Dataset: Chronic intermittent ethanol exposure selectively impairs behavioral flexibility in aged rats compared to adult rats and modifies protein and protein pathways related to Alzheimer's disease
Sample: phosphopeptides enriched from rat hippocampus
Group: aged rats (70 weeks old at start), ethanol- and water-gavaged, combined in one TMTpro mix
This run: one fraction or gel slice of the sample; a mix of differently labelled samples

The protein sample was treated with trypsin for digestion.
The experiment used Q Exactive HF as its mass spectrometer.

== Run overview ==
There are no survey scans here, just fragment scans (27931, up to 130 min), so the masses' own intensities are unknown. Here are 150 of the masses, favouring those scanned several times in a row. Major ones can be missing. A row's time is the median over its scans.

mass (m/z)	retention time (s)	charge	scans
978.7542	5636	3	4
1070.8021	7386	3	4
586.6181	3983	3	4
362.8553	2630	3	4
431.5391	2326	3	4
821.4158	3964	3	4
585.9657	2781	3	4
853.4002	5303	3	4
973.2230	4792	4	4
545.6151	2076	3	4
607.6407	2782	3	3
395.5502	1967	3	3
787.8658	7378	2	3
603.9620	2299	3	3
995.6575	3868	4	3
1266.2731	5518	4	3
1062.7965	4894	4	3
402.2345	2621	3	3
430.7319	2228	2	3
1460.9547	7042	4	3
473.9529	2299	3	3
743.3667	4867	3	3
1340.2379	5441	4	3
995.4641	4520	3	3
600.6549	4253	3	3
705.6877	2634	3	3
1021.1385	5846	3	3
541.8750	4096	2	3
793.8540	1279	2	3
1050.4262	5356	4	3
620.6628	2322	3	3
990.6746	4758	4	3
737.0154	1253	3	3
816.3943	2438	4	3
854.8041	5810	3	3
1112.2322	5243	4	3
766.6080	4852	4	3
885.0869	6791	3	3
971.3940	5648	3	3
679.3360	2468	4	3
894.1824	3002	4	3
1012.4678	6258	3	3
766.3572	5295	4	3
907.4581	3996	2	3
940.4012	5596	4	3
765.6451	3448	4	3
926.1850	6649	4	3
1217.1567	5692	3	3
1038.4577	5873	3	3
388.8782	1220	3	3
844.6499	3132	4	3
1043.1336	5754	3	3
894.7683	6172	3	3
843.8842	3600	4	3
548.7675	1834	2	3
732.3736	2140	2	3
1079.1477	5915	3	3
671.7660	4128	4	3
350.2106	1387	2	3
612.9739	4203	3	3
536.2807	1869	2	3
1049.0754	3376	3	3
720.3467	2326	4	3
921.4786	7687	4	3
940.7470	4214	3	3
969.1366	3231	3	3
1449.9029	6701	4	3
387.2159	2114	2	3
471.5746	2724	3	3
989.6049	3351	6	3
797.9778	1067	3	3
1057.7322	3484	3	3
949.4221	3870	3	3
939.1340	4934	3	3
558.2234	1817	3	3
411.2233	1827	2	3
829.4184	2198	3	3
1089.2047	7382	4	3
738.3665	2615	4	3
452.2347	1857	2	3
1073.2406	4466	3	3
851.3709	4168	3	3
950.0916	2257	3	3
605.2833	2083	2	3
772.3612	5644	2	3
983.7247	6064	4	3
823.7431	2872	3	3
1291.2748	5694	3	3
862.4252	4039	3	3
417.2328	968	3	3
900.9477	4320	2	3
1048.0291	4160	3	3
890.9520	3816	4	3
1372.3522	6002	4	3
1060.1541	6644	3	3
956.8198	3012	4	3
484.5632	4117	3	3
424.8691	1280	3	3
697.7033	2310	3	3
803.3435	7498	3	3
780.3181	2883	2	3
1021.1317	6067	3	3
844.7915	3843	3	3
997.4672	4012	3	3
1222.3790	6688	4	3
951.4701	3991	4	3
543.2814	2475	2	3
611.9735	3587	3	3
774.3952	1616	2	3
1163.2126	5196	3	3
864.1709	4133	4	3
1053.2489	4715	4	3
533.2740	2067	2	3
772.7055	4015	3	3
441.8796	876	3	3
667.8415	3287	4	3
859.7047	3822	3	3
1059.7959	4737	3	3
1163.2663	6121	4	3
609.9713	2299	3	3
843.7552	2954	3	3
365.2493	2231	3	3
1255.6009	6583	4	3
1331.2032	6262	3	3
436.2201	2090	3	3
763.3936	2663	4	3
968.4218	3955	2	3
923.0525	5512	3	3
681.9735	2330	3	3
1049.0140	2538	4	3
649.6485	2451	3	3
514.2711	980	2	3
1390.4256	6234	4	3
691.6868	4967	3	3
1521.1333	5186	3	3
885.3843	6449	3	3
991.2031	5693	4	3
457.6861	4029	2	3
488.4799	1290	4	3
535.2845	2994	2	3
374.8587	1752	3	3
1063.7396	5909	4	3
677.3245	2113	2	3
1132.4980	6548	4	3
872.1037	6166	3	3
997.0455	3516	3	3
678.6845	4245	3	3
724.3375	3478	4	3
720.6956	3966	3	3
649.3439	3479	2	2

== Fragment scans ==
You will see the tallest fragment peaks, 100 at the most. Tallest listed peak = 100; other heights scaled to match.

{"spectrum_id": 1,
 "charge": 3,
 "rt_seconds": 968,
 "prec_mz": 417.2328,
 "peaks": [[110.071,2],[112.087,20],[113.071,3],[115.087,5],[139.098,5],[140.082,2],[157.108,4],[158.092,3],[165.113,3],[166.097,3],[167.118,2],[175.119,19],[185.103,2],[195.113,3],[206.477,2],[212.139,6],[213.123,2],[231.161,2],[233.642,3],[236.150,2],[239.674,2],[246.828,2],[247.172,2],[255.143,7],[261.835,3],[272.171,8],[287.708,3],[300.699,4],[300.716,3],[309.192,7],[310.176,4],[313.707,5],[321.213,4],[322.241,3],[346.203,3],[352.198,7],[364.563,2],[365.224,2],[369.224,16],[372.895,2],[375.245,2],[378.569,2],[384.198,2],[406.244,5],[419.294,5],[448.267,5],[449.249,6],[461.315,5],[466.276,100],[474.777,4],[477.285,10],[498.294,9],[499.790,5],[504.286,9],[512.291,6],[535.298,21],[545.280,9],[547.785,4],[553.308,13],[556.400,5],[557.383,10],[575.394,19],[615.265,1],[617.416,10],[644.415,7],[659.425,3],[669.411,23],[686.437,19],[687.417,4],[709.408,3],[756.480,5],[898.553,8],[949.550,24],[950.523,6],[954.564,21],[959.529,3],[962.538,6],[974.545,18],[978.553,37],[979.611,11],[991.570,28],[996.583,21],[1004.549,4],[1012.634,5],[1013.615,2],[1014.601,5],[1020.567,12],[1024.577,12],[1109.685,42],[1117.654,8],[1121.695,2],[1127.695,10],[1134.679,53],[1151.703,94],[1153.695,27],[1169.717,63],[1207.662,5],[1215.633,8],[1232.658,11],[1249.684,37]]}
Assignment: (+304.21)-RRS(+79.97)PPPR (confidence 99%)
Peak assignments: 112.087 -> immonium R-17, 157.108 -> y1-18, 158.092 -> y1-17, 175.119 -> y1, 231.161 -> b1^2, 233.642 -> y4^2, 255.143 -> y2-17, 272.171 -> y2, 300.699 -> b2-17^2, 346.203 -> y6-98^2, 352.198 -> y3-17, 369.224 -> y3, 384.198 -> b3-17^2, 448.267 -> y4-18, 449.249 -> y4-17, 461.315 -> b1, 466.276 -> y4, 535.298 -> y5-98, 615.265 -> y5-18, 617.416 -> b2, 686.437 -> b3-98, 1249.684 -> p

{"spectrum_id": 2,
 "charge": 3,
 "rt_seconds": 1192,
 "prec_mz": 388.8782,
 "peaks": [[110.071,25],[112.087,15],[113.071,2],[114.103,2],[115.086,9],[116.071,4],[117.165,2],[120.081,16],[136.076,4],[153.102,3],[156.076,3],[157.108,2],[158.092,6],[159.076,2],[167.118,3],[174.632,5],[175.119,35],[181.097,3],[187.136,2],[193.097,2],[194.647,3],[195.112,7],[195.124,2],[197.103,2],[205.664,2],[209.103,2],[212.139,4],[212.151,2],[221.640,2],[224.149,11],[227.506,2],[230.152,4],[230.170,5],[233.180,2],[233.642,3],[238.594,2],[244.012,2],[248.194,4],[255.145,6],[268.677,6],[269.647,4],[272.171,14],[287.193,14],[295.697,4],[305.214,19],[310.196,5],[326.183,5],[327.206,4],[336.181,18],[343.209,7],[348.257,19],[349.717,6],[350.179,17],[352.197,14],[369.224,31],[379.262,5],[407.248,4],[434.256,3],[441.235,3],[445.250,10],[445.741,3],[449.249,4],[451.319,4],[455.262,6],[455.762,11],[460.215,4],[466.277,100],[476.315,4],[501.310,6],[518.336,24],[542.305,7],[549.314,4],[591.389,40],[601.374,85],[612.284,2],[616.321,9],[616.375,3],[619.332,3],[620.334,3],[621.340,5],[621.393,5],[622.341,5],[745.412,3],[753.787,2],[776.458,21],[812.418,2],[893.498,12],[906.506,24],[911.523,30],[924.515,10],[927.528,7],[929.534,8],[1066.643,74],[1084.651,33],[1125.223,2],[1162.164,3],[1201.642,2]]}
Assignment: (+304.21)-GRT(+79.97)PPPR (confidence 99%)
Peak assignments: 112.087 -> immonium R-17, 157.108 -> y1-18, 158.092 -> y1-17, 175.119 -> y1, 233.642 -> y4^2, 255.145 -> y2-17, 272.171 -> y2, 305.214 -> intact tag, 349.717 -> b4-98^2, 350.179 -> b3^2, 352.197 -> y3-17, 369.224 -> y3, 449.249 -> y4-17, 466.277 -> y4, 501.310 -> b2-17, 518.336 -> b2, 549.314 -> y5-98, 601.374 -> b3-98

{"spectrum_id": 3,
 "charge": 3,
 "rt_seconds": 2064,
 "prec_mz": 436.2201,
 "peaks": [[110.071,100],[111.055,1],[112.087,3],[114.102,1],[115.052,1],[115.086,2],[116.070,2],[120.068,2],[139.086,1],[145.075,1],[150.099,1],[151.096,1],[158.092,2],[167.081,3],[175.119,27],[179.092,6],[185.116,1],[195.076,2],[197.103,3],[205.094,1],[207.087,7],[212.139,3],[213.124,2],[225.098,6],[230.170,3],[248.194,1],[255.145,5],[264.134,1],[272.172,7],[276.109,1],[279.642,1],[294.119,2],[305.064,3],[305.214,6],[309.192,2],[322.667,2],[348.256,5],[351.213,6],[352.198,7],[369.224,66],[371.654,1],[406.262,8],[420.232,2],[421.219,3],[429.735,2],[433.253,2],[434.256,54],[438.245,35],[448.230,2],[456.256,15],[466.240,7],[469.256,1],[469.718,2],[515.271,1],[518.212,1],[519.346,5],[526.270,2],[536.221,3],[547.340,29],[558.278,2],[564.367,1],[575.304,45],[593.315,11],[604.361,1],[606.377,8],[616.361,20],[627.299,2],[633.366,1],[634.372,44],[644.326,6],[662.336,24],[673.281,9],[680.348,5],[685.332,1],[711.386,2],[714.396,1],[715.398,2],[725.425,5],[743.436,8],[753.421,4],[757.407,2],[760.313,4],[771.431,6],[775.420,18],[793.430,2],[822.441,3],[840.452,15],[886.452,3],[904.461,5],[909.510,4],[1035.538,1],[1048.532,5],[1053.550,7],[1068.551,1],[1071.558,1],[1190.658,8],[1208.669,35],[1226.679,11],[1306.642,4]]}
Assignment: (+304.21)-ELSHS(+79.97)PPR (confidence 99%)
Peak assignments: 110.071 -> immonium H, 112.087 -> immonium R-17, 158.092 -> y1-17, 175.119 -> y1, 185.116 -> y3^2, 225.098 -> y5^3, 255.145 -> y2-17, 272.172 -> y2, 305.064 -> int(HS(+79.97)), 305.214 -> intact tag, 351.213 -> y3-18, 352.198 -> y3-17, 369.224 -> y3, 371.654 -> y6-18^2, 406.262 -> a1, 434.256 -> b1, 438.245 -> y4-98, 469.256 -> b6-98^2, 469.718 -> b5^2, 518.212 -> y4-18, 519.346 -> a2, 536.221 -> y4, 547.340 -> b2, 575.304 -> y5-98, 606.377 -> a3, 616.361 -> b3-18, 634.372 -> b3, 662.336 -> y6-98, 673.281 -> y5, 743.436 -> a4, 753.421 -> b4-18, 760.313 -> y6, 771.431 -> b4, 775.420 -> y7-98, 840.452 -> b5-98, 1306.642 -> p

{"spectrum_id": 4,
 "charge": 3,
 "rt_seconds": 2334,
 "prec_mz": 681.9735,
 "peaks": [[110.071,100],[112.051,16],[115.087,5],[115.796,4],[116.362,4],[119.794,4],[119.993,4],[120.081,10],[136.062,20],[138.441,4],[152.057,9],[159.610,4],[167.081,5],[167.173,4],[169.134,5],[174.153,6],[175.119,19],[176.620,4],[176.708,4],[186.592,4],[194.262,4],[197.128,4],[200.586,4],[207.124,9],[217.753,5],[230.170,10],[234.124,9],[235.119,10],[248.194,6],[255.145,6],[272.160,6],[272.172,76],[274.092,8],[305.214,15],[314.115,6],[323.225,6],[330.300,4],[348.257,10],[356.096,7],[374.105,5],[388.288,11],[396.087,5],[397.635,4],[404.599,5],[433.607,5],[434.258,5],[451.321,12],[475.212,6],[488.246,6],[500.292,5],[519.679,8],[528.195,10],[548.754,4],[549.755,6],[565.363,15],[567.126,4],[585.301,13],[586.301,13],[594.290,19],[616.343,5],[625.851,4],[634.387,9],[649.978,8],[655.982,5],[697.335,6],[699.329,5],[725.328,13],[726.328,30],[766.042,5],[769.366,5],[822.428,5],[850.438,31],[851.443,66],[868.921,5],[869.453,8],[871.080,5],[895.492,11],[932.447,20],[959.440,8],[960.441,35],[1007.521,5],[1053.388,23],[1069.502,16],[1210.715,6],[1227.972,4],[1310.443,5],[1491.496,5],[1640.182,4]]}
Assignment: (+304.21)-EC(+57.02)MPHHPVS(+79.97)PSEPR (confidence 99%)
Peak assignments: 110.071 -> immonium H, 175.119 -> y1, 255.145 -> y2-17, 272.172 -> y2, 305.214 -> intact tag, 434.258 -> b1, 488.246 -> y4, 548.754 -> b6^2, 585.301 -> y5, 594.290 -> b2, 697.335 -> a3, 725.328 -> b3, 850.438 -> y8-98, 959.440 -> b5

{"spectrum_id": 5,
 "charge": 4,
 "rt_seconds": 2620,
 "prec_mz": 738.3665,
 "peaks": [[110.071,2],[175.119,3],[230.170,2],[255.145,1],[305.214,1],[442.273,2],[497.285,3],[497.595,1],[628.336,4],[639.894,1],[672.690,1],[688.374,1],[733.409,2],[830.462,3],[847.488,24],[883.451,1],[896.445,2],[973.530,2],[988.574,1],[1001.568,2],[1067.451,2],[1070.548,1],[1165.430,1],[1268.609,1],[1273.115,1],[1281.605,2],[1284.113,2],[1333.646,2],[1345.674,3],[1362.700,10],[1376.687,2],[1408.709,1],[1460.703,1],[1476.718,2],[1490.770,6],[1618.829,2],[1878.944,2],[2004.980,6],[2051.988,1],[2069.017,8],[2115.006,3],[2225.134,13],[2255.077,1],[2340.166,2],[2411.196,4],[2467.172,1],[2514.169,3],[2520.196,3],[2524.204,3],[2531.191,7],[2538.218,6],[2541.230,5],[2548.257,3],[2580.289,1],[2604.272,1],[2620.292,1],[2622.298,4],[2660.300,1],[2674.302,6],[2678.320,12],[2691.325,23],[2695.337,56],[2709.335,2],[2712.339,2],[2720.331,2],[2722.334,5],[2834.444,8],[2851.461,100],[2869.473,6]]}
Assignment: (+304.21)-HADGEK(+304.21)EDQFNGS(+79.97)PPRPQPR (confidence 99%)
Peak assignments: 110.071 -> immonium H, 175.119 -> y1, 255.145 -> y2-17, 305.214 -> intact tag, 442.273 -> b1, 497.285 -> y4, 497.595 -> b8^3, 628.336 -> b3, 688.374 -> b7^2, 733.409 -> y6-17, 830.462 -> y7-17, 847.488 -> y7, 883.451 -> b10^2, 973.530 -> y9-98, 1362.700 -> y12-98, 1490.770 -> b8, 1618.829 -> b9, 2225.134 -> y17-98, 2340.166 -> y18-98, 2411.196 -> y19-98

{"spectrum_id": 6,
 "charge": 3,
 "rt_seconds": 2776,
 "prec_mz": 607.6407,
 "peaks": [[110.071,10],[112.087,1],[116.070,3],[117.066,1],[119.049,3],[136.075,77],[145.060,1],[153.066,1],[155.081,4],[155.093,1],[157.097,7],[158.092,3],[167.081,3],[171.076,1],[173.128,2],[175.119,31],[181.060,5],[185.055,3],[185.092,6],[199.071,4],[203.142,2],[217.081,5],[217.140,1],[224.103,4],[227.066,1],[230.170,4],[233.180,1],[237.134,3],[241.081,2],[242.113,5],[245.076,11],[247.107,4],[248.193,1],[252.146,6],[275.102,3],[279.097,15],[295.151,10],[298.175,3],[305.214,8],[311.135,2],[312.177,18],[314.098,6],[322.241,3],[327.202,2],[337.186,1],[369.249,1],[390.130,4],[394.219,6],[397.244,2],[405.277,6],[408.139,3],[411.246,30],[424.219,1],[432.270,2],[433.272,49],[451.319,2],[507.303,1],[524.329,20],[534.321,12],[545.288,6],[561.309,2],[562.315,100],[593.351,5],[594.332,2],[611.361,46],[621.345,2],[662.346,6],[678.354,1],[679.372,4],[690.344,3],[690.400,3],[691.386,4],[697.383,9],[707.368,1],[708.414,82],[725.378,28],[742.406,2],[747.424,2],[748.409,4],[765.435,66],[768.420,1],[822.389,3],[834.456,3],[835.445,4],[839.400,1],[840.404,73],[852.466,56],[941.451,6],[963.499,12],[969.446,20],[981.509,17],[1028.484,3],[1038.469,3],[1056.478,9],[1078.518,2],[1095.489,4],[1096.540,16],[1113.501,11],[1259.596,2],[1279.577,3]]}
Assignment: (+304.21)-QEYDESGPSIVHR (confidence 99%)
Peak assignments: 110.071 -> immonium H, 112.087 -> immonium R-17, 117.066 -> int(SG-28), 136.075 -> immonium Y, 145.060 -> int(SG), 155.081 -> int(GP), 157.097 -> int(PS-28), 158.092 -> y1-17, 167.081 -> int(PS-18), 175.119 -> y1, 185.092 -> int(PS), 199.071 -> int(ES-18), 217.081 -> int(ES), 224.103 -> int(SGP-18), 227.066 -> int(DE-18), 237.134 -> int(VH), 242.113 -> int(SGP), 245.076 -> int(DE), 279.097 -> int(YD), 295.151 -> y2-17, 298.175 -> int(PSI), 305.214 -> intact tag, 312.177 -> y2, 390.130 -> int(EYD-18), 394.219 -> y3-17, 397.244 -> int(PSIV), 405.277 -> a1, 408.139 -> int(EYD), 411.246 -> y3, 433.272 -> b1, 507.303 -> y4-17, 524.329 -> y4, 534.321 -> a2, 545.288 -> b2-17, 562.315 -> b2, 593.351 -> y5-18, 594.332 -> y5-17, 611.361 -> y5, 690.400 -> y6-18, 691.386 -> y6-17, 697.383 -> a3, 707.368 -> b3-18, 708.414 -> y6, 725.378 -> b3, 747.424 -> y7-18, 748.409 -> y7-17, 765.435 -> y7, 822.389 -> b4-18, 834.456 -> y8-18, 835.445 -> y8-17, 840.404 -> b4, 852.466 -> y8, 941.451 -> a5, 963.499 -> y9-18, 969.446 -> b5, 981.509 -> y9, 1028.484 -> a6, 1038.469 -> b6-18, 1056.478 -> b6, 1078.518 -> y10-18, 1095.489 -> b7-18, 1096.540 -> y10, 1113.501 -> b7, 1259.596 -> y11, 1279.577 -> b9-18

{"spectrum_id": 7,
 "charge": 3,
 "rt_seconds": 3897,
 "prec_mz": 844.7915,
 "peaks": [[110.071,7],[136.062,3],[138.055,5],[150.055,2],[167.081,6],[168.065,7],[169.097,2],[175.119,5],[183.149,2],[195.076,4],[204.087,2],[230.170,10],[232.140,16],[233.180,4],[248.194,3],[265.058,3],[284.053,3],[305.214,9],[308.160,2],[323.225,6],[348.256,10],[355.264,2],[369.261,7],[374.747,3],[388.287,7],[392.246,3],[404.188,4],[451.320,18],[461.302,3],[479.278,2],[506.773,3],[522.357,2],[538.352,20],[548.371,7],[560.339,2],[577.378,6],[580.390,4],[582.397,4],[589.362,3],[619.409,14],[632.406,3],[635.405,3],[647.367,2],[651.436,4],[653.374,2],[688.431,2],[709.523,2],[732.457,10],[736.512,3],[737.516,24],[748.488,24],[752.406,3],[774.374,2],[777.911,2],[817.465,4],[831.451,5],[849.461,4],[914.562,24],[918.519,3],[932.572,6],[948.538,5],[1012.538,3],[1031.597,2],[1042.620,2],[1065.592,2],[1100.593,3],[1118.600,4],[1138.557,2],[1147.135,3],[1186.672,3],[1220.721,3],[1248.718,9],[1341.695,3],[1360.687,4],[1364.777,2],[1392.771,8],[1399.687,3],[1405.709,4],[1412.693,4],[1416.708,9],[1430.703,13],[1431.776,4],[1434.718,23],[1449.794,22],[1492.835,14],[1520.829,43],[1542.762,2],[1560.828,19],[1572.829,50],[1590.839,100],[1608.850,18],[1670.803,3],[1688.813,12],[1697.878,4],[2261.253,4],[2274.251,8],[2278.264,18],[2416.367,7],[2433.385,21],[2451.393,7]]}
Assignment: (+304.21)-K(+304.21)PGNNEGSGAPS(+79.97)PLSK(+304.21) (confidence 99%)
Peak assignments: 305.214 -> intact tag, 369.261 -> b1^2, 374.747 -> y4^2, 451.320 -> y1, 506.773 -> y6^2, 538.352 -> y2, 560.339 -> b5^2, 651.436 -> y3, 653.374 -> b7^2, 709.523 -> a1, 737.516 -> b1, 748.488 -> y4, 752.406 -> b10-17^2, 914.562 -> y6-98, 1012.538 -> y6, 1042.620 -> y8-98, 1186.672 -> y10-98, 1220.721 -> a6, 1248.718 -> b6, 1364.777 -> a8, 1392.771 -> b8, 1431.776 -> b9-18, 1449.794 -> b9, 1492.835 -> a10, 1520.829 -> b10, 1697.878 -> y15-98

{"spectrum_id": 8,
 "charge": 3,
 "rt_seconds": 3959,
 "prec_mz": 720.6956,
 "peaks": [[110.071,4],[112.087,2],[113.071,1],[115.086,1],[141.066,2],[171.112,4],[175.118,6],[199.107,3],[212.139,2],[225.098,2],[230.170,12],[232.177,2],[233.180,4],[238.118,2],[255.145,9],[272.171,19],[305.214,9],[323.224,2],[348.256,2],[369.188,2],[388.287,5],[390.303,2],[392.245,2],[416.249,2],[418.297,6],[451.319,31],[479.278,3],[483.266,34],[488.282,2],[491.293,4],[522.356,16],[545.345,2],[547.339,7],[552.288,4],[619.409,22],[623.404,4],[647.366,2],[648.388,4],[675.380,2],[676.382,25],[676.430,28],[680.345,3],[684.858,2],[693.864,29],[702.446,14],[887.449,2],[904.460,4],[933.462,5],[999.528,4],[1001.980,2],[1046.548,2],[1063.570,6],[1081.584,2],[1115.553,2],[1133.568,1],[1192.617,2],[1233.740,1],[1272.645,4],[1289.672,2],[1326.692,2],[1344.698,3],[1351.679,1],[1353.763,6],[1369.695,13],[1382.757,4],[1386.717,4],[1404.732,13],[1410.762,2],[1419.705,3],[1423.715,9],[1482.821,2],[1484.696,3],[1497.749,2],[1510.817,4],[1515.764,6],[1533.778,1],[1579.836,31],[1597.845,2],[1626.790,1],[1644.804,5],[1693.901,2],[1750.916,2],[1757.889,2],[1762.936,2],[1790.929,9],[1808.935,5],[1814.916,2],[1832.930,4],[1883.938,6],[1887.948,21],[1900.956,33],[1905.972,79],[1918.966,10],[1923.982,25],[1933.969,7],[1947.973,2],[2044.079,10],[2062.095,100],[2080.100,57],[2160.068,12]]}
Assignment: (+304.21)-LEEPPELNRQS(+79.97)PNPR (confidence 99%)
Peak assignments: 112.087 -> immonium R-17, 175.118 -> y1, 255.145 -> y2-17, 272.171 -> y2, 305.214 -> intact tag, 369.188 -> y3-17, 390.303 -> a1, 418.297 -> b1, 483.266 -> y4, 547.339 -> b2, 552.288 -> y5-98, 648.388 -> a3, 676.382 -> b3, 680.345 -> y6-98, 693.864 -> y12-98^2, 999.528 -> b6, 1063.570 -> y9-98, 1192.617 -> y10-98, 1289.672 -> y11-98, 1382.757 -> b9, 1386.717 -> y12-98, 1482.821 -> a10, 1484.696 -> y12, 1510.817 -> b10, 1515.764 -> y13-98, 1579.836 -> b11-98, 1644.804 -> y14-98, 1790.929 -> b13-98, 2160.068 -> p

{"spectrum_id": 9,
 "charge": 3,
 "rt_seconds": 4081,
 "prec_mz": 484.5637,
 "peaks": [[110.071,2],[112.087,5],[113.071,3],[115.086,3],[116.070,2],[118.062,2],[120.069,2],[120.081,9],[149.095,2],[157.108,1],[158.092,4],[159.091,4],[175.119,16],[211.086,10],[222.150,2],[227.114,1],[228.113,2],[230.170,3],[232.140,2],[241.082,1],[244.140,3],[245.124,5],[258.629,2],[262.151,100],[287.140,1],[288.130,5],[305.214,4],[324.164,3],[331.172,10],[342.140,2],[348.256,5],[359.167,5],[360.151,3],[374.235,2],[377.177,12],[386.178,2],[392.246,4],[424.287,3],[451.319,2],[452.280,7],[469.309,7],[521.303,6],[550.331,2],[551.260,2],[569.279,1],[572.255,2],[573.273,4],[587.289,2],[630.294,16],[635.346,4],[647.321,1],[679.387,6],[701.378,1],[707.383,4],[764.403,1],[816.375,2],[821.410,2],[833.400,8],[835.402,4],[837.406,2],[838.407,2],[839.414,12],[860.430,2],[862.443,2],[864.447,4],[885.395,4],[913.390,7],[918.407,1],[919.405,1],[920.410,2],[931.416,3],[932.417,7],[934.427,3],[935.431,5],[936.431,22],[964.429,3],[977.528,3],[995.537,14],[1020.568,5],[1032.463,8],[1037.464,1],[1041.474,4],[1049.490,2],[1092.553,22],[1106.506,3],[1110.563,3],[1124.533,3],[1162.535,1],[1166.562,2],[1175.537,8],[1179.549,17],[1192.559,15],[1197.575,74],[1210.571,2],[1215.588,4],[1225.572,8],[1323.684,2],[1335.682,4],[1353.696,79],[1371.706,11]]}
Assignment: (+304.21)-FS(+79.97)WGGRDSR (confidence 99%)
Peak assignments: 112.087 -> immonium R-17, 120.081 -> immonium F, 157.108 -> y1-18, 158.092 -> y1-17, 159.091 -> immonium W, 175.119 -> y1, 244.140 -> y2-18, 245.124 -> y2-17, 258.629 -> y4-17^2, 262.151 -> y2, 287.140 -> y5-17^2, 305.214 -> intact tag, 324.164 -> y6^2, 359.167 -> y3-18, 360.151 -> y3-17, 377.177 -> y3, 386.178 -> int(GGRD), 424.287 -> a1, 452.280 -> b1, 521.303 -> b2-98, 573.273 -> y5-17, 630.294 -> y6-17, 647.321 -> y6, 707.383 -> b3-98, 764.403 -> b4-98, 816.375 -> y7-17, 833.400 -> y7, 919.405 -> b5, 977.528 -> b6-98, 1092.553 -> b7-98

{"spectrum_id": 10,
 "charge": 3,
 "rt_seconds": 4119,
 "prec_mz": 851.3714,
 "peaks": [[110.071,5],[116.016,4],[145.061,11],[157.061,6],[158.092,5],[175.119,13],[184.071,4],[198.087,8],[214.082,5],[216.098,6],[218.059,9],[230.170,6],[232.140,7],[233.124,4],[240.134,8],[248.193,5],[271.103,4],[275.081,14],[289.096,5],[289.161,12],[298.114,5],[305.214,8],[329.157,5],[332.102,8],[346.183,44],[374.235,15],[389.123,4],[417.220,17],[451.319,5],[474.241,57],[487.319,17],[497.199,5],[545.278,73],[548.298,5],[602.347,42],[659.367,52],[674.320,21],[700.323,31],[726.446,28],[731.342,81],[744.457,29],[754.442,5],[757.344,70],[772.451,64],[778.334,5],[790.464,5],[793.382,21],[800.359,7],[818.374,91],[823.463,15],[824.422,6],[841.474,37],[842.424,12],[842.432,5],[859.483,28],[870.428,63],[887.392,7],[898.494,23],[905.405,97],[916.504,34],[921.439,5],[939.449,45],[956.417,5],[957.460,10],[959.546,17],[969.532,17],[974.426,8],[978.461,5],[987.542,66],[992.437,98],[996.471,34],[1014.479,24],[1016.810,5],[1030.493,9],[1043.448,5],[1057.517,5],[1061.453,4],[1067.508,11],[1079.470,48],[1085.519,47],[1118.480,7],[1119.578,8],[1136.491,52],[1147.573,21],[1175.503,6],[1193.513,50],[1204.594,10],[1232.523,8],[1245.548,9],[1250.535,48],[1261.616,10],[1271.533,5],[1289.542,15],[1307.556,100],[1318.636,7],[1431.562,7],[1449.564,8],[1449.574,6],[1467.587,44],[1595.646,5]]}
Assignment: (+304.21)-S(+79.97)LDGLSGAC(+57.02)GGGGSSSSGEAGAGGGR (confidence 99%)
Peak assignments: 145.061 -> int(SG), 158.092 -> y1-17, 175.119 -> y1, 198.087 -> int(SGA-18), 216.098 -> int(SGA), 218.059 -> int(C(+57.02)G), 232.140 -> y2, 275.081 -> int(C(+57.02)GG), 289.096 -> int(GAC(+57.02)), 289.161 -> y3, 305.214 -> intact tag, 329.157 -> y4-17, 332.102 -> int(C(+57.02)GGG), 346.183 -> y4, 417.220 -> y5, 474.241 -> y6, 487.319 -> b2-98, 545.278 -> y7, 602.347 -> b3-98, 659.367 -> b4-98, 674.320 -> y8, 700.323 -> b3, 731.342 -> y9, 757.344 -> b4, 772.451 -> b5-98, 800.359 -> y10-18, 818.374 -> y10, 842.432 -> a5, 859.483 -> b6-98, 870.428 -> b5, 887.392 -> y11-18, 905.405 -> y11, 916.504 -> b7-98, 939.449 -> b6-18, 957.460 -> b6, 974.426 -> y12-18, 987.542 -> b8-98, 992.437 -> y12, 996.471 -> b7-18, 1014.479 -> b7, 1057.517 -> a8, 1061.453 -> y13-18, 1067.508 -> b8-18, 1079.470 -> y13, 1085.519 -> b8, 1118.480 -> y14-18, 1136.491 -> y14, 1147.573 -> b9-98, 1175.503 -> y15-18, 1193.513 -> y15, 1204.594 -> b10-98, 1232.523 -> y16-18, 1245.548 -> b9, 1250.535 -> y16, 1261.616 -> b11-98, 1289.542 -> y17-18, 1307.556 -> y17, 1318.636 -> b12-98, 1449.574 -> y18-18, 1467.587 -> y18, 1595.646 -> y20

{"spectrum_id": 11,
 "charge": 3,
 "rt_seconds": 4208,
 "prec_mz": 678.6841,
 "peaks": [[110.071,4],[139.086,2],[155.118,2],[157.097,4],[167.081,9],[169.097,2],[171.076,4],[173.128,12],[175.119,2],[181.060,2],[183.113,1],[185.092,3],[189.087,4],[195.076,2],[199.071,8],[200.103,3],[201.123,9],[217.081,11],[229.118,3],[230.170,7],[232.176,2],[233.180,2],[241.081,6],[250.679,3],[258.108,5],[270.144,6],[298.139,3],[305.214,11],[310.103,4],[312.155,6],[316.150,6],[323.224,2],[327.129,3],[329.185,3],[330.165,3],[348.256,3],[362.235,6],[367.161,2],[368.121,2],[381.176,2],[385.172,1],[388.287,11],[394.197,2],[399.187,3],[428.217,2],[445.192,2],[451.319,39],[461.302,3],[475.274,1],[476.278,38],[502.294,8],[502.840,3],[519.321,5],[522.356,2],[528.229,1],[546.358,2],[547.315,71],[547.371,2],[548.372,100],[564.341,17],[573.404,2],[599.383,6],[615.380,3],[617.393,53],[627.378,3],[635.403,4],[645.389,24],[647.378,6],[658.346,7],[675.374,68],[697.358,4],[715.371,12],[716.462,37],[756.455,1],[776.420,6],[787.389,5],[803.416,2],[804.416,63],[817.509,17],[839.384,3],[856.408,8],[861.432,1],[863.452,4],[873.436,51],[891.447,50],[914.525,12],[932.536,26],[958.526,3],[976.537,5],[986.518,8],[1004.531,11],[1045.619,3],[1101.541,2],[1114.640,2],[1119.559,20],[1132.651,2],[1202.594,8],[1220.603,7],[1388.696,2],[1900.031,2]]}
Assignment: (+304.21)-GNAQESLDTVS(+79.97)PK(+304.21) (confidence 99%)
Peak assignments: 173.128 -> int(SL-28), 183.113 -> int(SL-18), 189.087 -> int(ES-28), 199.071 -> int(ES-18), 200.103 -> int(AQ), 201.123 -> int(SL), 217.081 -> int(ES), 229.118 -> int(LD), 258.108 -> int(QE), 298.139 -> int(SLD-18), 305.214 -> intact tag, 312.155 -> int(ESL-18), 316.150 -> int(SLD), 330.165 -> int(ESL), 362.235 -> b1, 368.121 -> int(TVS(+79.97)), 445.192 -> int(ESLD), 451.319 -> y1, 476.278 -> b2, 519.321 -> a3, 547.315 -> b3, 548.372 -> y2, 617.393 -> y3-98, 647.378 -> a4, 658.346 -> b4-17, 675.374 -> b4, 697.358 -> y3-18, 715.371 -> y3, 716.462 -> y4-98, 776.420 -> a5, 787.389 -> b5-17, 804.416 -> b5, 817.509 -> y5-98, 863.452 -> a6, 873.436 -> b6-18, 891.447 -> b6, 932.536 -> y6-98, 976.537 -> a7, 986.518 -> b7-18, 1004.531 -> b7, 1045.619 -> y7-98, 1101.541 -> b8-18, 1119.559 -> b8, 1132.651 -> y8-98, 1202.594 -> b9-18, 1220.603 -> b9, 1388.696 -> b11-98

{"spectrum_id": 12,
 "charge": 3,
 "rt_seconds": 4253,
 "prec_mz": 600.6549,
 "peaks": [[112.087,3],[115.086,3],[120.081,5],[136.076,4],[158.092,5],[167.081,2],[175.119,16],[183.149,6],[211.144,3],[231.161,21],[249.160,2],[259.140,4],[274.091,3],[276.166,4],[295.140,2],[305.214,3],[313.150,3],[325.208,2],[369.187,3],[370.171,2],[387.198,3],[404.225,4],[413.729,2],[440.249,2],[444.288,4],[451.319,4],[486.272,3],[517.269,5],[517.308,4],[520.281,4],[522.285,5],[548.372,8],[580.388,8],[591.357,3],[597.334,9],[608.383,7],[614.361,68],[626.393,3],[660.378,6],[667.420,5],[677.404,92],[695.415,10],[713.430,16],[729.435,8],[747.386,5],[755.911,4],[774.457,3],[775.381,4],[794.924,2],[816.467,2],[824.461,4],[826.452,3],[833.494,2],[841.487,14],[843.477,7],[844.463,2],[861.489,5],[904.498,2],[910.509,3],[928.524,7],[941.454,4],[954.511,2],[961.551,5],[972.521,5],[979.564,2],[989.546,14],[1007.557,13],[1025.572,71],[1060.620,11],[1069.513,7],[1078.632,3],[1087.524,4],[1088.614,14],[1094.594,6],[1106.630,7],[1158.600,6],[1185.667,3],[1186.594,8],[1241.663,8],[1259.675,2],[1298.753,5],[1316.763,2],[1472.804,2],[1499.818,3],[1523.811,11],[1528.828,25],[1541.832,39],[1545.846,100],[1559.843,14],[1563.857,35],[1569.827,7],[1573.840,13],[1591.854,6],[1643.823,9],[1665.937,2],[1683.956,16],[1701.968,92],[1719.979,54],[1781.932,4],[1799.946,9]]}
Assignment: (+304.21)-RFS(+79.97)PSQVPIQTR (confidence 99%)
Peak assignments: 112.087 -> immonium R-17, 120.081 -> immonium F, 158.092 -> y1-17, 175.119 -> y1, 183.149 -> int(PI-28), 211.144 -> int(PI), 231.161 -> b1^2, 259.140 -> y2-17, 276.166 -> y2, 295.140 -> int(PSQ-18), 305.214 -> intact tag, 313.150 -> int(PSQ), 387.198 -> y3-17, 404.225 -> y3, 440.249 -> int(PIQT), 517.308 -> y4, 580.388 -> a2, 591.357 -> b2-17, 597.334 -> y5-17, 608.383 -> b2, 614.361 -> y5, 677.404 -> b3-98, 695.415 -> y6-18, 713.430 -> y6, 747.386 -> a3, 774.457 -> b4-98, 775.381 -> b3, 824.461 -> y7-17, 841.487 -> y7, 861.489 -> b5-98, 910.509 -> y8-18, 928.524 -> y8, 941.454 -> b5-18, 989.546 -> b6-98, 1007.557 -> y9-18, 1025.572 -> y9, 1069.513 -> b6-18, 1087.524 -> b6, 1088.614 -> b7-98, 1094.594 -> y10-98, 1158.600 -> a7, 1185.667 -> b8-98, 1186.594 -> b7, 1241.663 -> y11-98, 1298.753 -> b9-98, 1799.946 -> p

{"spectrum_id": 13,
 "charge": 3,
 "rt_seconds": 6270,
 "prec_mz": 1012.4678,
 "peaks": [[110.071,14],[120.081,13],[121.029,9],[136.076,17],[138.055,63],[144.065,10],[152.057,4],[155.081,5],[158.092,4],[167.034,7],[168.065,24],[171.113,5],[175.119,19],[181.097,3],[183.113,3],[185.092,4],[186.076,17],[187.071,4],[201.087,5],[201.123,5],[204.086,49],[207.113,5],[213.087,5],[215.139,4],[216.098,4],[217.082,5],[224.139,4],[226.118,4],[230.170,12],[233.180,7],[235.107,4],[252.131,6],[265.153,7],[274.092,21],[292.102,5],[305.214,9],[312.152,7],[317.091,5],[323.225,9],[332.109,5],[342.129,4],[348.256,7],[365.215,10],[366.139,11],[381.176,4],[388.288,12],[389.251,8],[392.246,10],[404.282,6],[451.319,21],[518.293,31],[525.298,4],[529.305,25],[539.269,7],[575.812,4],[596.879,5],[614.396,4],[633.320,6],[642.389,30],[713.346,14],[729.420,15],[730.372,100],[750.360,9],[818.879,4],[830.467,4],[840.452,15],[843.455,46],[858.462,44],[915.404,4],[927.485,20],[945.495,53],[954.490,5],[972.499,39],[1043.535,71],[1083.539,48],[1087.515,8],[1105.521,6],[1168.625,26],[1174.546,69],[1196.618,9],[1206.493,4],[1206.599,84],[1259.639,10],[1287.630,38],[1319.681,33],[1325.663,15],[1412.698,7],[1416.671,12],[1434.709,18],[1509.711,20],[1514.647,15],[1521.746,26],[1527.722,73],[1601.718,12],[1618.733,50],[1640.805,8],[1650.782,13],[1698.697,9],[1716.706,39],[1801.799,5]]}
Assignment: (+304.21)-SHLSESC(+57.02)S(+79.97)IESDIYAEIPDETLR (confidence 99%)
Peak assignments: 110.071 -> immonium H, 136.076 -> immonium Y, 158.092 -> y1-17, 175.119 -> y1, 183.113 -> int(LS-18), 185.092 -> int(PD-28), 201.087 -> int(AE), 201.123 -> int(LS), 207.113 -> int(YA-28), 213.087 -> int(PD), 215.139 -> int(TL), 217.082 -> int(SE), 235.107 -> int(YA), 265.153 -> b2^2, 305.214 -> intact tag, 332.109 -> int(ESD), 342.129 -> int(PDE), 365.215 -> b4^2, 389.251 -> y3, 392.246 -> b1, 518.293 -> y4, 529.305 -> b2, 614.396 -> a3, 633.320 -> y5, 642.389 -> b3, 713.346 -> y6-17, 729.420 -> b4, 730.372 -> y6, 830.467 -> a5, 840.452 -> b5-18, 843.455 -> y7, 858.462 -> b5, 915.404 -> b13^2, 927.485 -> b6-18, 945.495 -> b6, 954.490 -> y8-18, 972.499 -> y8, 1043.535 -> y9, 1087.515 -> b7-18, 1105.521 -> b7, 1174.546 -> b8-98, 1206.599 -> y10, 1287.630 -> b9-98, 1319.681 -> y11, 1416.671 -> b10-98, 1434.709 -> y12, 1514.647 -> b10, 1521.746 -> y13, 1618.733 -> b12-98, 1650.782 -> y14, 1698.697 -> b12-18, 1716.706 -> b12

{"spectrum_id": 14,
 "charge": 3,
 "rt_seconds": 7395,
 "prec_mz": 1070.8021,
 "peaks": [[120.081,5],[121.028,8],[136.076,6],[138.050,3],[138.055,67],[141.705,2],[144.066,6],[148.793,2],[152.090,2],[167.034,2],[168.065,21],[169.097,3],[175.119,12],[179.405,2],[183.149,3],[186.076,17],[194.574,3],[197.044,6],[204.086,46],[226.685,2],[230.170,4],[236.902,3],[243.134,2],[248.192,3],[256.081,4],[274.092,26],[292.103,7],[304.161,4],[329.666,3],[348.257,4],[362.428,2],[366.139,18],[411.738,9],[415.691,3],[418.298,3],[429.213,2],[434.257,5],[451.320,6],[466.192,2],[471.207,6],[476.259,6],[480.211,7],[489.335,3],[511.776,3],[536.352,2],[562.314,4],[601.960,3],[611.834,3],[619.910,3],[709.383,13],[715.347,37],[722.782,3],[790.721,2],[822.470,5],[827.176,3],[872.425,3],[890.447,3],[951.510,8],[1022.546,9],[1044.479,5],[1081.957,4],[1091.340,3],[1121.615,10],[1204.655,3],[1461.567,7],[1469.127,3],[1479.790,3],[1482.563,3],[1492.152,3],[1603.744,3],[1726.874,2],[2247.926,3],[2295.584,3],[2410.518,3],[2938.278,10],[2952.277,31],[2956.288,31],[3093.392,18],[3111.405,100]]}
Assignment: (+304.21)-EQFLEAVTVSAGDEEEDEDGS(+79.97)REER (confidence 99%)
Peak assignments: 120.081 -> immonium F, 175.119 -> y1, 304.161 -> y2, 329.666 -> y5-98^2, 415.691 -> y7-98^2, 434.257 -> b1, 480.211 -> y8-98^2, 562.314 -> b2, 709.383 -> b3, 715.347 -> y6-98, 822.470 -> b4, 951.510 -> b5, 1022.546 -> b6, 1121.615 -> b7, 1204.655 -> b8-18, 1461.567 -> y12-98, 1479.790 -> b11, 2938.278 -> b24-98

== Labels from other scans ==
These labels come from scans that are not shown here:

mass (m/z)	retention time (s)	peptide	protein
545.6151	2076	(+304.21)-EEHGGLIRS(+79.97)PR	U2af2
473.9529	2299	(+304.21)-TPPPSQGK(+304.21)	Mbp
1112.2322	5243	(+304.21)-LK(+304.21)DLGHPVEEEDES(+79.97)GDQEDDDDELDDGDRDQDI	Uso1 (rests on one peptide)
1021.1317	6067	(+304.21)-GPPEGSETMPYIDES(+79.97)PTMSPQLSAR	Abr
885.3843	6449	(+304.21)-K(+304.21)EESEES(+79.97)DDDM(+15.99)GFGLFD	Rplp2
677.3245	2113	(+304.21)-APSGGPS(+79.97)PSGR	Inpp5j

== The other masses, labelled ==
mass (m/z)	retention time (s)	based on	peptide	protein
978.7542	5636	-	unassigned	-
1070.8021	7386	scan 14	(+304.21)-EQFLEAVTVSAGDEEEDEDGS(+79.97)REER	Slc8a2
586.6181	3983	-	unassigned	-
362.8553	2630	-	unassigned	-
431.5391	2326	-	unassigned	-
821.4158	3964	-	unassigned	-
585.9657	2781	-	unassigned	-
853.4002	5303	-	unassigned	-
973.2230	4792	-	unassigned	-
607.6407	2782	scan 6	(+304.21)-QEYDESGPSIVHR	Actg1 (or a close relative)
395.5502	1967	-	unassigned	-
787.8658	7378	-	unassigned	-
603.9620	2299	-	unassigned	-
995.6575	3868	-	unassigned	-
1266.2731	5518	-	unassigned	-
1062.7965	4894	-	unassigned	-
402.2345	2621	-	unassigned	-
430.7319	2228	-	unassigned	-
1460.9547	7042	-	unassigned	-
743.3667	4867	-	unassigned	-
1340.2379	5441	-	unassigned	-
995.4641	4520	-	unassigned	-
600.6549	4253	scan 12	(+304.21)-RFS(+79.97)PSQVPIQTR	Camsap2
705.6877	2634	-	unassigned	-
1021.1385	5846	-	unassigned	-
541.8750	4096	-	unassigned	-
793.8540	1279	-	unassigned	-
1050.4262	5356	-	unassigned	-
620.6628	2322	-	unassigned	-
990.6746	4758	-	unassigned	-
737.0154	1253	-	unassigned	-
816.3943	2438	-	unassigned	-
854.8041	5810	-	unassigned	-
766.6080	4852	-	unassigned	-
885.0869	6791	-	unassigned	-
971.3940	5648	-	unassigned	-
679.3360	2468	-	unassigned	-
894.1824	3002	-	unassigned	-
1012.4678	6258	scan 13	(+304.21)-SHLSESC(+57.02)S(+79.97)IESDIYAEIPDETLR	Ptk2b
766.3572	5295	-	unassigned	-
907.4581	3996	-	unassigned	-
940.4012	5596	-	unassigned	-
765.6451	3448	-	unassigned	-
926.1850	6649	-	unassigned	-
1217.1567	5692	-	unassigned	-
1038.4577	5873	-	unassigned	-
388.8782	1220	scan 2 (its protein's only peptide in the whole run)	(+304.21)-GRT(+79.97)PPPR	Drosha (rests on one peptide)
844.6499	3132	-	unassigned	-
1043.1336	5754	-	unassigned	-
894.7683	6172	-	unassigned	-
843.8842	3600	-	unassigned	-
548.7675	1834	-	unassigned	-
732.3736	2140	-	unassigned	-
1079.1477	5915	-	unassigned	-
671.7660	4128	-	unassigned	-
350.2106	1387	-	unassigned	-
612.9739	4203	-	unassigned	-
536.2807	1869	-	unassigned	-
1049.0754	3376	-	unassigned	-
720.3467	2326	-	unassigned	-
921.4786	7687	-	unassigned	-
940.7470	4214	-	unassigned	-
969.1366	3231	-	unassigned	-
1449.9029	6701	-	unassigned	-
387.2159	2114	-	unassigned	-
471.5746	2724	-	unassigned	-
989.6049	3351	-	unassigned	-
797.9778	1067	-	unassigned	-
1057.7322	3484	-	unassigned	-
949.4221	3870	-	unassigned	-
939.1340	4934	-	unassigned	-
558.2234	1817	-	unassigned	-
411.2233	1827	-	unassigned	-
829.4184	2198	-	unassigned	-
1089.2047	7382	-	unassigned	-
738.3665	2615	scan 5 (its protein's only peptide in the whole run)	(+304.21)-HADGEK(+304.21)EDQFNGS(+79.97)PPRPQPR	Virma (rests on one peptide)
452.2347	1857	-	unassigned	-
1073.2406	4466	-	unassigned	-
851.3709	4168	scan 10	(+304.21)-S(+79.97)LDGLSGAC(+57.02)GGGGSSSSGEAGAGGGR	Borcs6
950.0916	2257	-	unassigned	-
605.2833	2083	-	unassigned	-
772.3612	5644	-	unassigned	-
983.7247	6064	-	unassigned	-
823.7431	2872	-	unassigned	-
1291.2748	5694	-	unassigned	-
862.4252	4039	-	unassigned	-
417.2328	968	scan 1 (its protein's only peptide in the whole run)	(+304.21)-RRS(+79.97)PPPR	Srsf3 (rests on one peptide)
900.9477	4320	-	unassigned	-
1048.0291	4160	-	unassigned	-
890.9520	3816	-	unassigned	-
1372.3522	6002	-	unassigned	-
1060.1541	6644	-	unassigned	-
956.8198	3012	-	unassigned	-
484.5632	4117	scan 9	(+304.21)-FS(+79.97)WGGRDSR	a variant or close relative of Mbp
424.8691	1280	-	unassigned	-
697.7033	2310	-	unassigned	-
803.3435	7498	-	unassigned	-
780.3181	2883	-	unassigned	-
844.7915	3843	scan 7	(+304.21)-K(+304.21)PGNNEGSGAPS(+79.97)PLSK(+304.21)	Snap91
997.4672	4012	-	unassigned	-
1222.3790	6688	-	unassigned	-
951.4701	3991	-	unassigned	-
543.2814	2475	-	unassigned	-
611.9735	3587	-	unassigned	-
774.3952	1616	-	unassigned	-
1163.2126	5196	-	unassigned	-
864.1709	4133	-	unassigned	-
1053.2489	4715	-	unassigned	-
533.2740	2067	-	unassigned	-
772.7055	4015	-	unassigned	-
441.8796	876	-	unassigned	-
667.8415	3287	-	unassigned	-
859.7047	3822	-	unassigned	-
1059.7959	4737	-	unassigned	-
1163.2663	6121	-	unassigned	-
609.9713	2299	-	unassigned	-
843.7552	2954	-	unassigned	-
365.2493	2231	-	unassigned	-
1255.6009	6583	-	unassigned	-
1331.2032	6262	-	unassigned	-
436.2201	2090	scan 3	(+304.21)-ELSHS(+79.97)PPR	Srrm2
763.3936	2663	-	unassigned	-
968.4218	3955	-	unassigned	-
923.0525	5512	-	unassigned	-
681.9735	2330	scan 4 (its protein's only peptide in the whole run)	(+304.21)-EC(+57.02)MPHHPVS(+79.97)PSEPR	C20h10orf105 (rests on one peptide)
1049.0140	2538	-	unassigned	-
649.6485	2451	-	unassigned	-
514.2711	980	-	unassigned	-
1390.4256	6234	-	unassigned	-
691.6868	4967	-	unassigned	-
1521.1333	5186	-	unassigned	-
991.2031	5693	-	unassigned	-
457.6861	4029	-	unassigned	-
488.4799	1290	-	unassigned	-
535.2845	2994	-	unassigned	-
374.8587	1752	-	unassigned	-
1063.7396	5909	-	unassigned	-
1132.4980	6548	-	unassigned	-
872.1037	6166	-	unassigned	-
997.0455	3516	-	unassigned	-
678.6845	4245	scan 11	(+304.21)-GNAQESLDTVS(+79.97)PK(+304.21)	Map2
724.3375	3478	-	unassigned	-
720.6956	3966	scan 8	(+304.21)-LEEPPELNRQS(+79.97)PNPR	Irf2bp2
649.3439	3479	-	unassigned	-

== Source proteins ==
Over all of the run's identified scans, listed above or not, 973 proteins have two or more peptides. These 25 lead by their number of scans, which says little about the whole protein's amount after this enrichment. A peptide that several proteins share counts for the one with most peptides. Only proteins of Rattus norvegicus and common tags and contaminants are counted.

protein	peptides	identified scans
Microtubule-associated protein 1B (Map1b, P15205)	51	93
Microtubule-associated protein 2 (Map2, P15146)	36	85
Microtubule-associated protein 1A (Map1a, P34926)	44	84
Tubulin alpha-1A chain (Tuba1a, P68370) (or a close relative)	11	84
Myelin basic protein (Mbp, P02688)	22	62
Ankyrin 2 (Ank2, A0A0G2KAS9)	26	50
Sodium/potassium-transporting ATPase subunit alpha-3 (Atp1a3, P06687)	18	40
Actin, cytoplasmic 2 (Actg1, P63259)	12	38
Microtubule-associated protein tau (Mapt, P19332)	14	36
Glyceraldehyde-3-phosphate dehydrogenase (Gapdh, P04797)	12	36
Serine/arginine repetitive matrix 2 (Srrm2, A0A8I6A2Y2)	23	33
Neurofilament heavy polypeptide (Nefh, P16884)	24	32
Band 4.1-like protein 1 (Epb41l1, Q9WTP0)	19	30
Protein bassoon (Bsn, O88778)	22	29
Spectrin beta chain (Sptbn1, A6JQC5)	21	27
Excitatory amino acid transporter 2 (Slc1a2, P31596)	10	27
Calcium/calmodulin-dependent protein kinase type II subunit alpha (Camk2a, P11275)	16	25
Solute carrier family 7 (Cationic amino acid transporter, y+ system), member 10, isoform CRA_a (Slc7a10, A6JAA4)	2	25
SH3-containing GRB2-like protein 3-interacting protein 1 (Sgip1, P0DJJ3)	16	24
Sodium/calcium exchanger 2 (Slc8a2, P48768)	7	24
SRC kinase signaling inhibitor 1 (Srcin1, Q9QXY2)	17	23
Protein piccolo (Pclo, Q9JKS6)	15	23
Tubulin beta-5 chain (Tubb5, P69897)	13	23
Protein RUFY3 (Rufy3, Q5FVJ0)	3	23
Serine and arginine repetitive matrix 1 (Srrm1, F7FND9)	18	22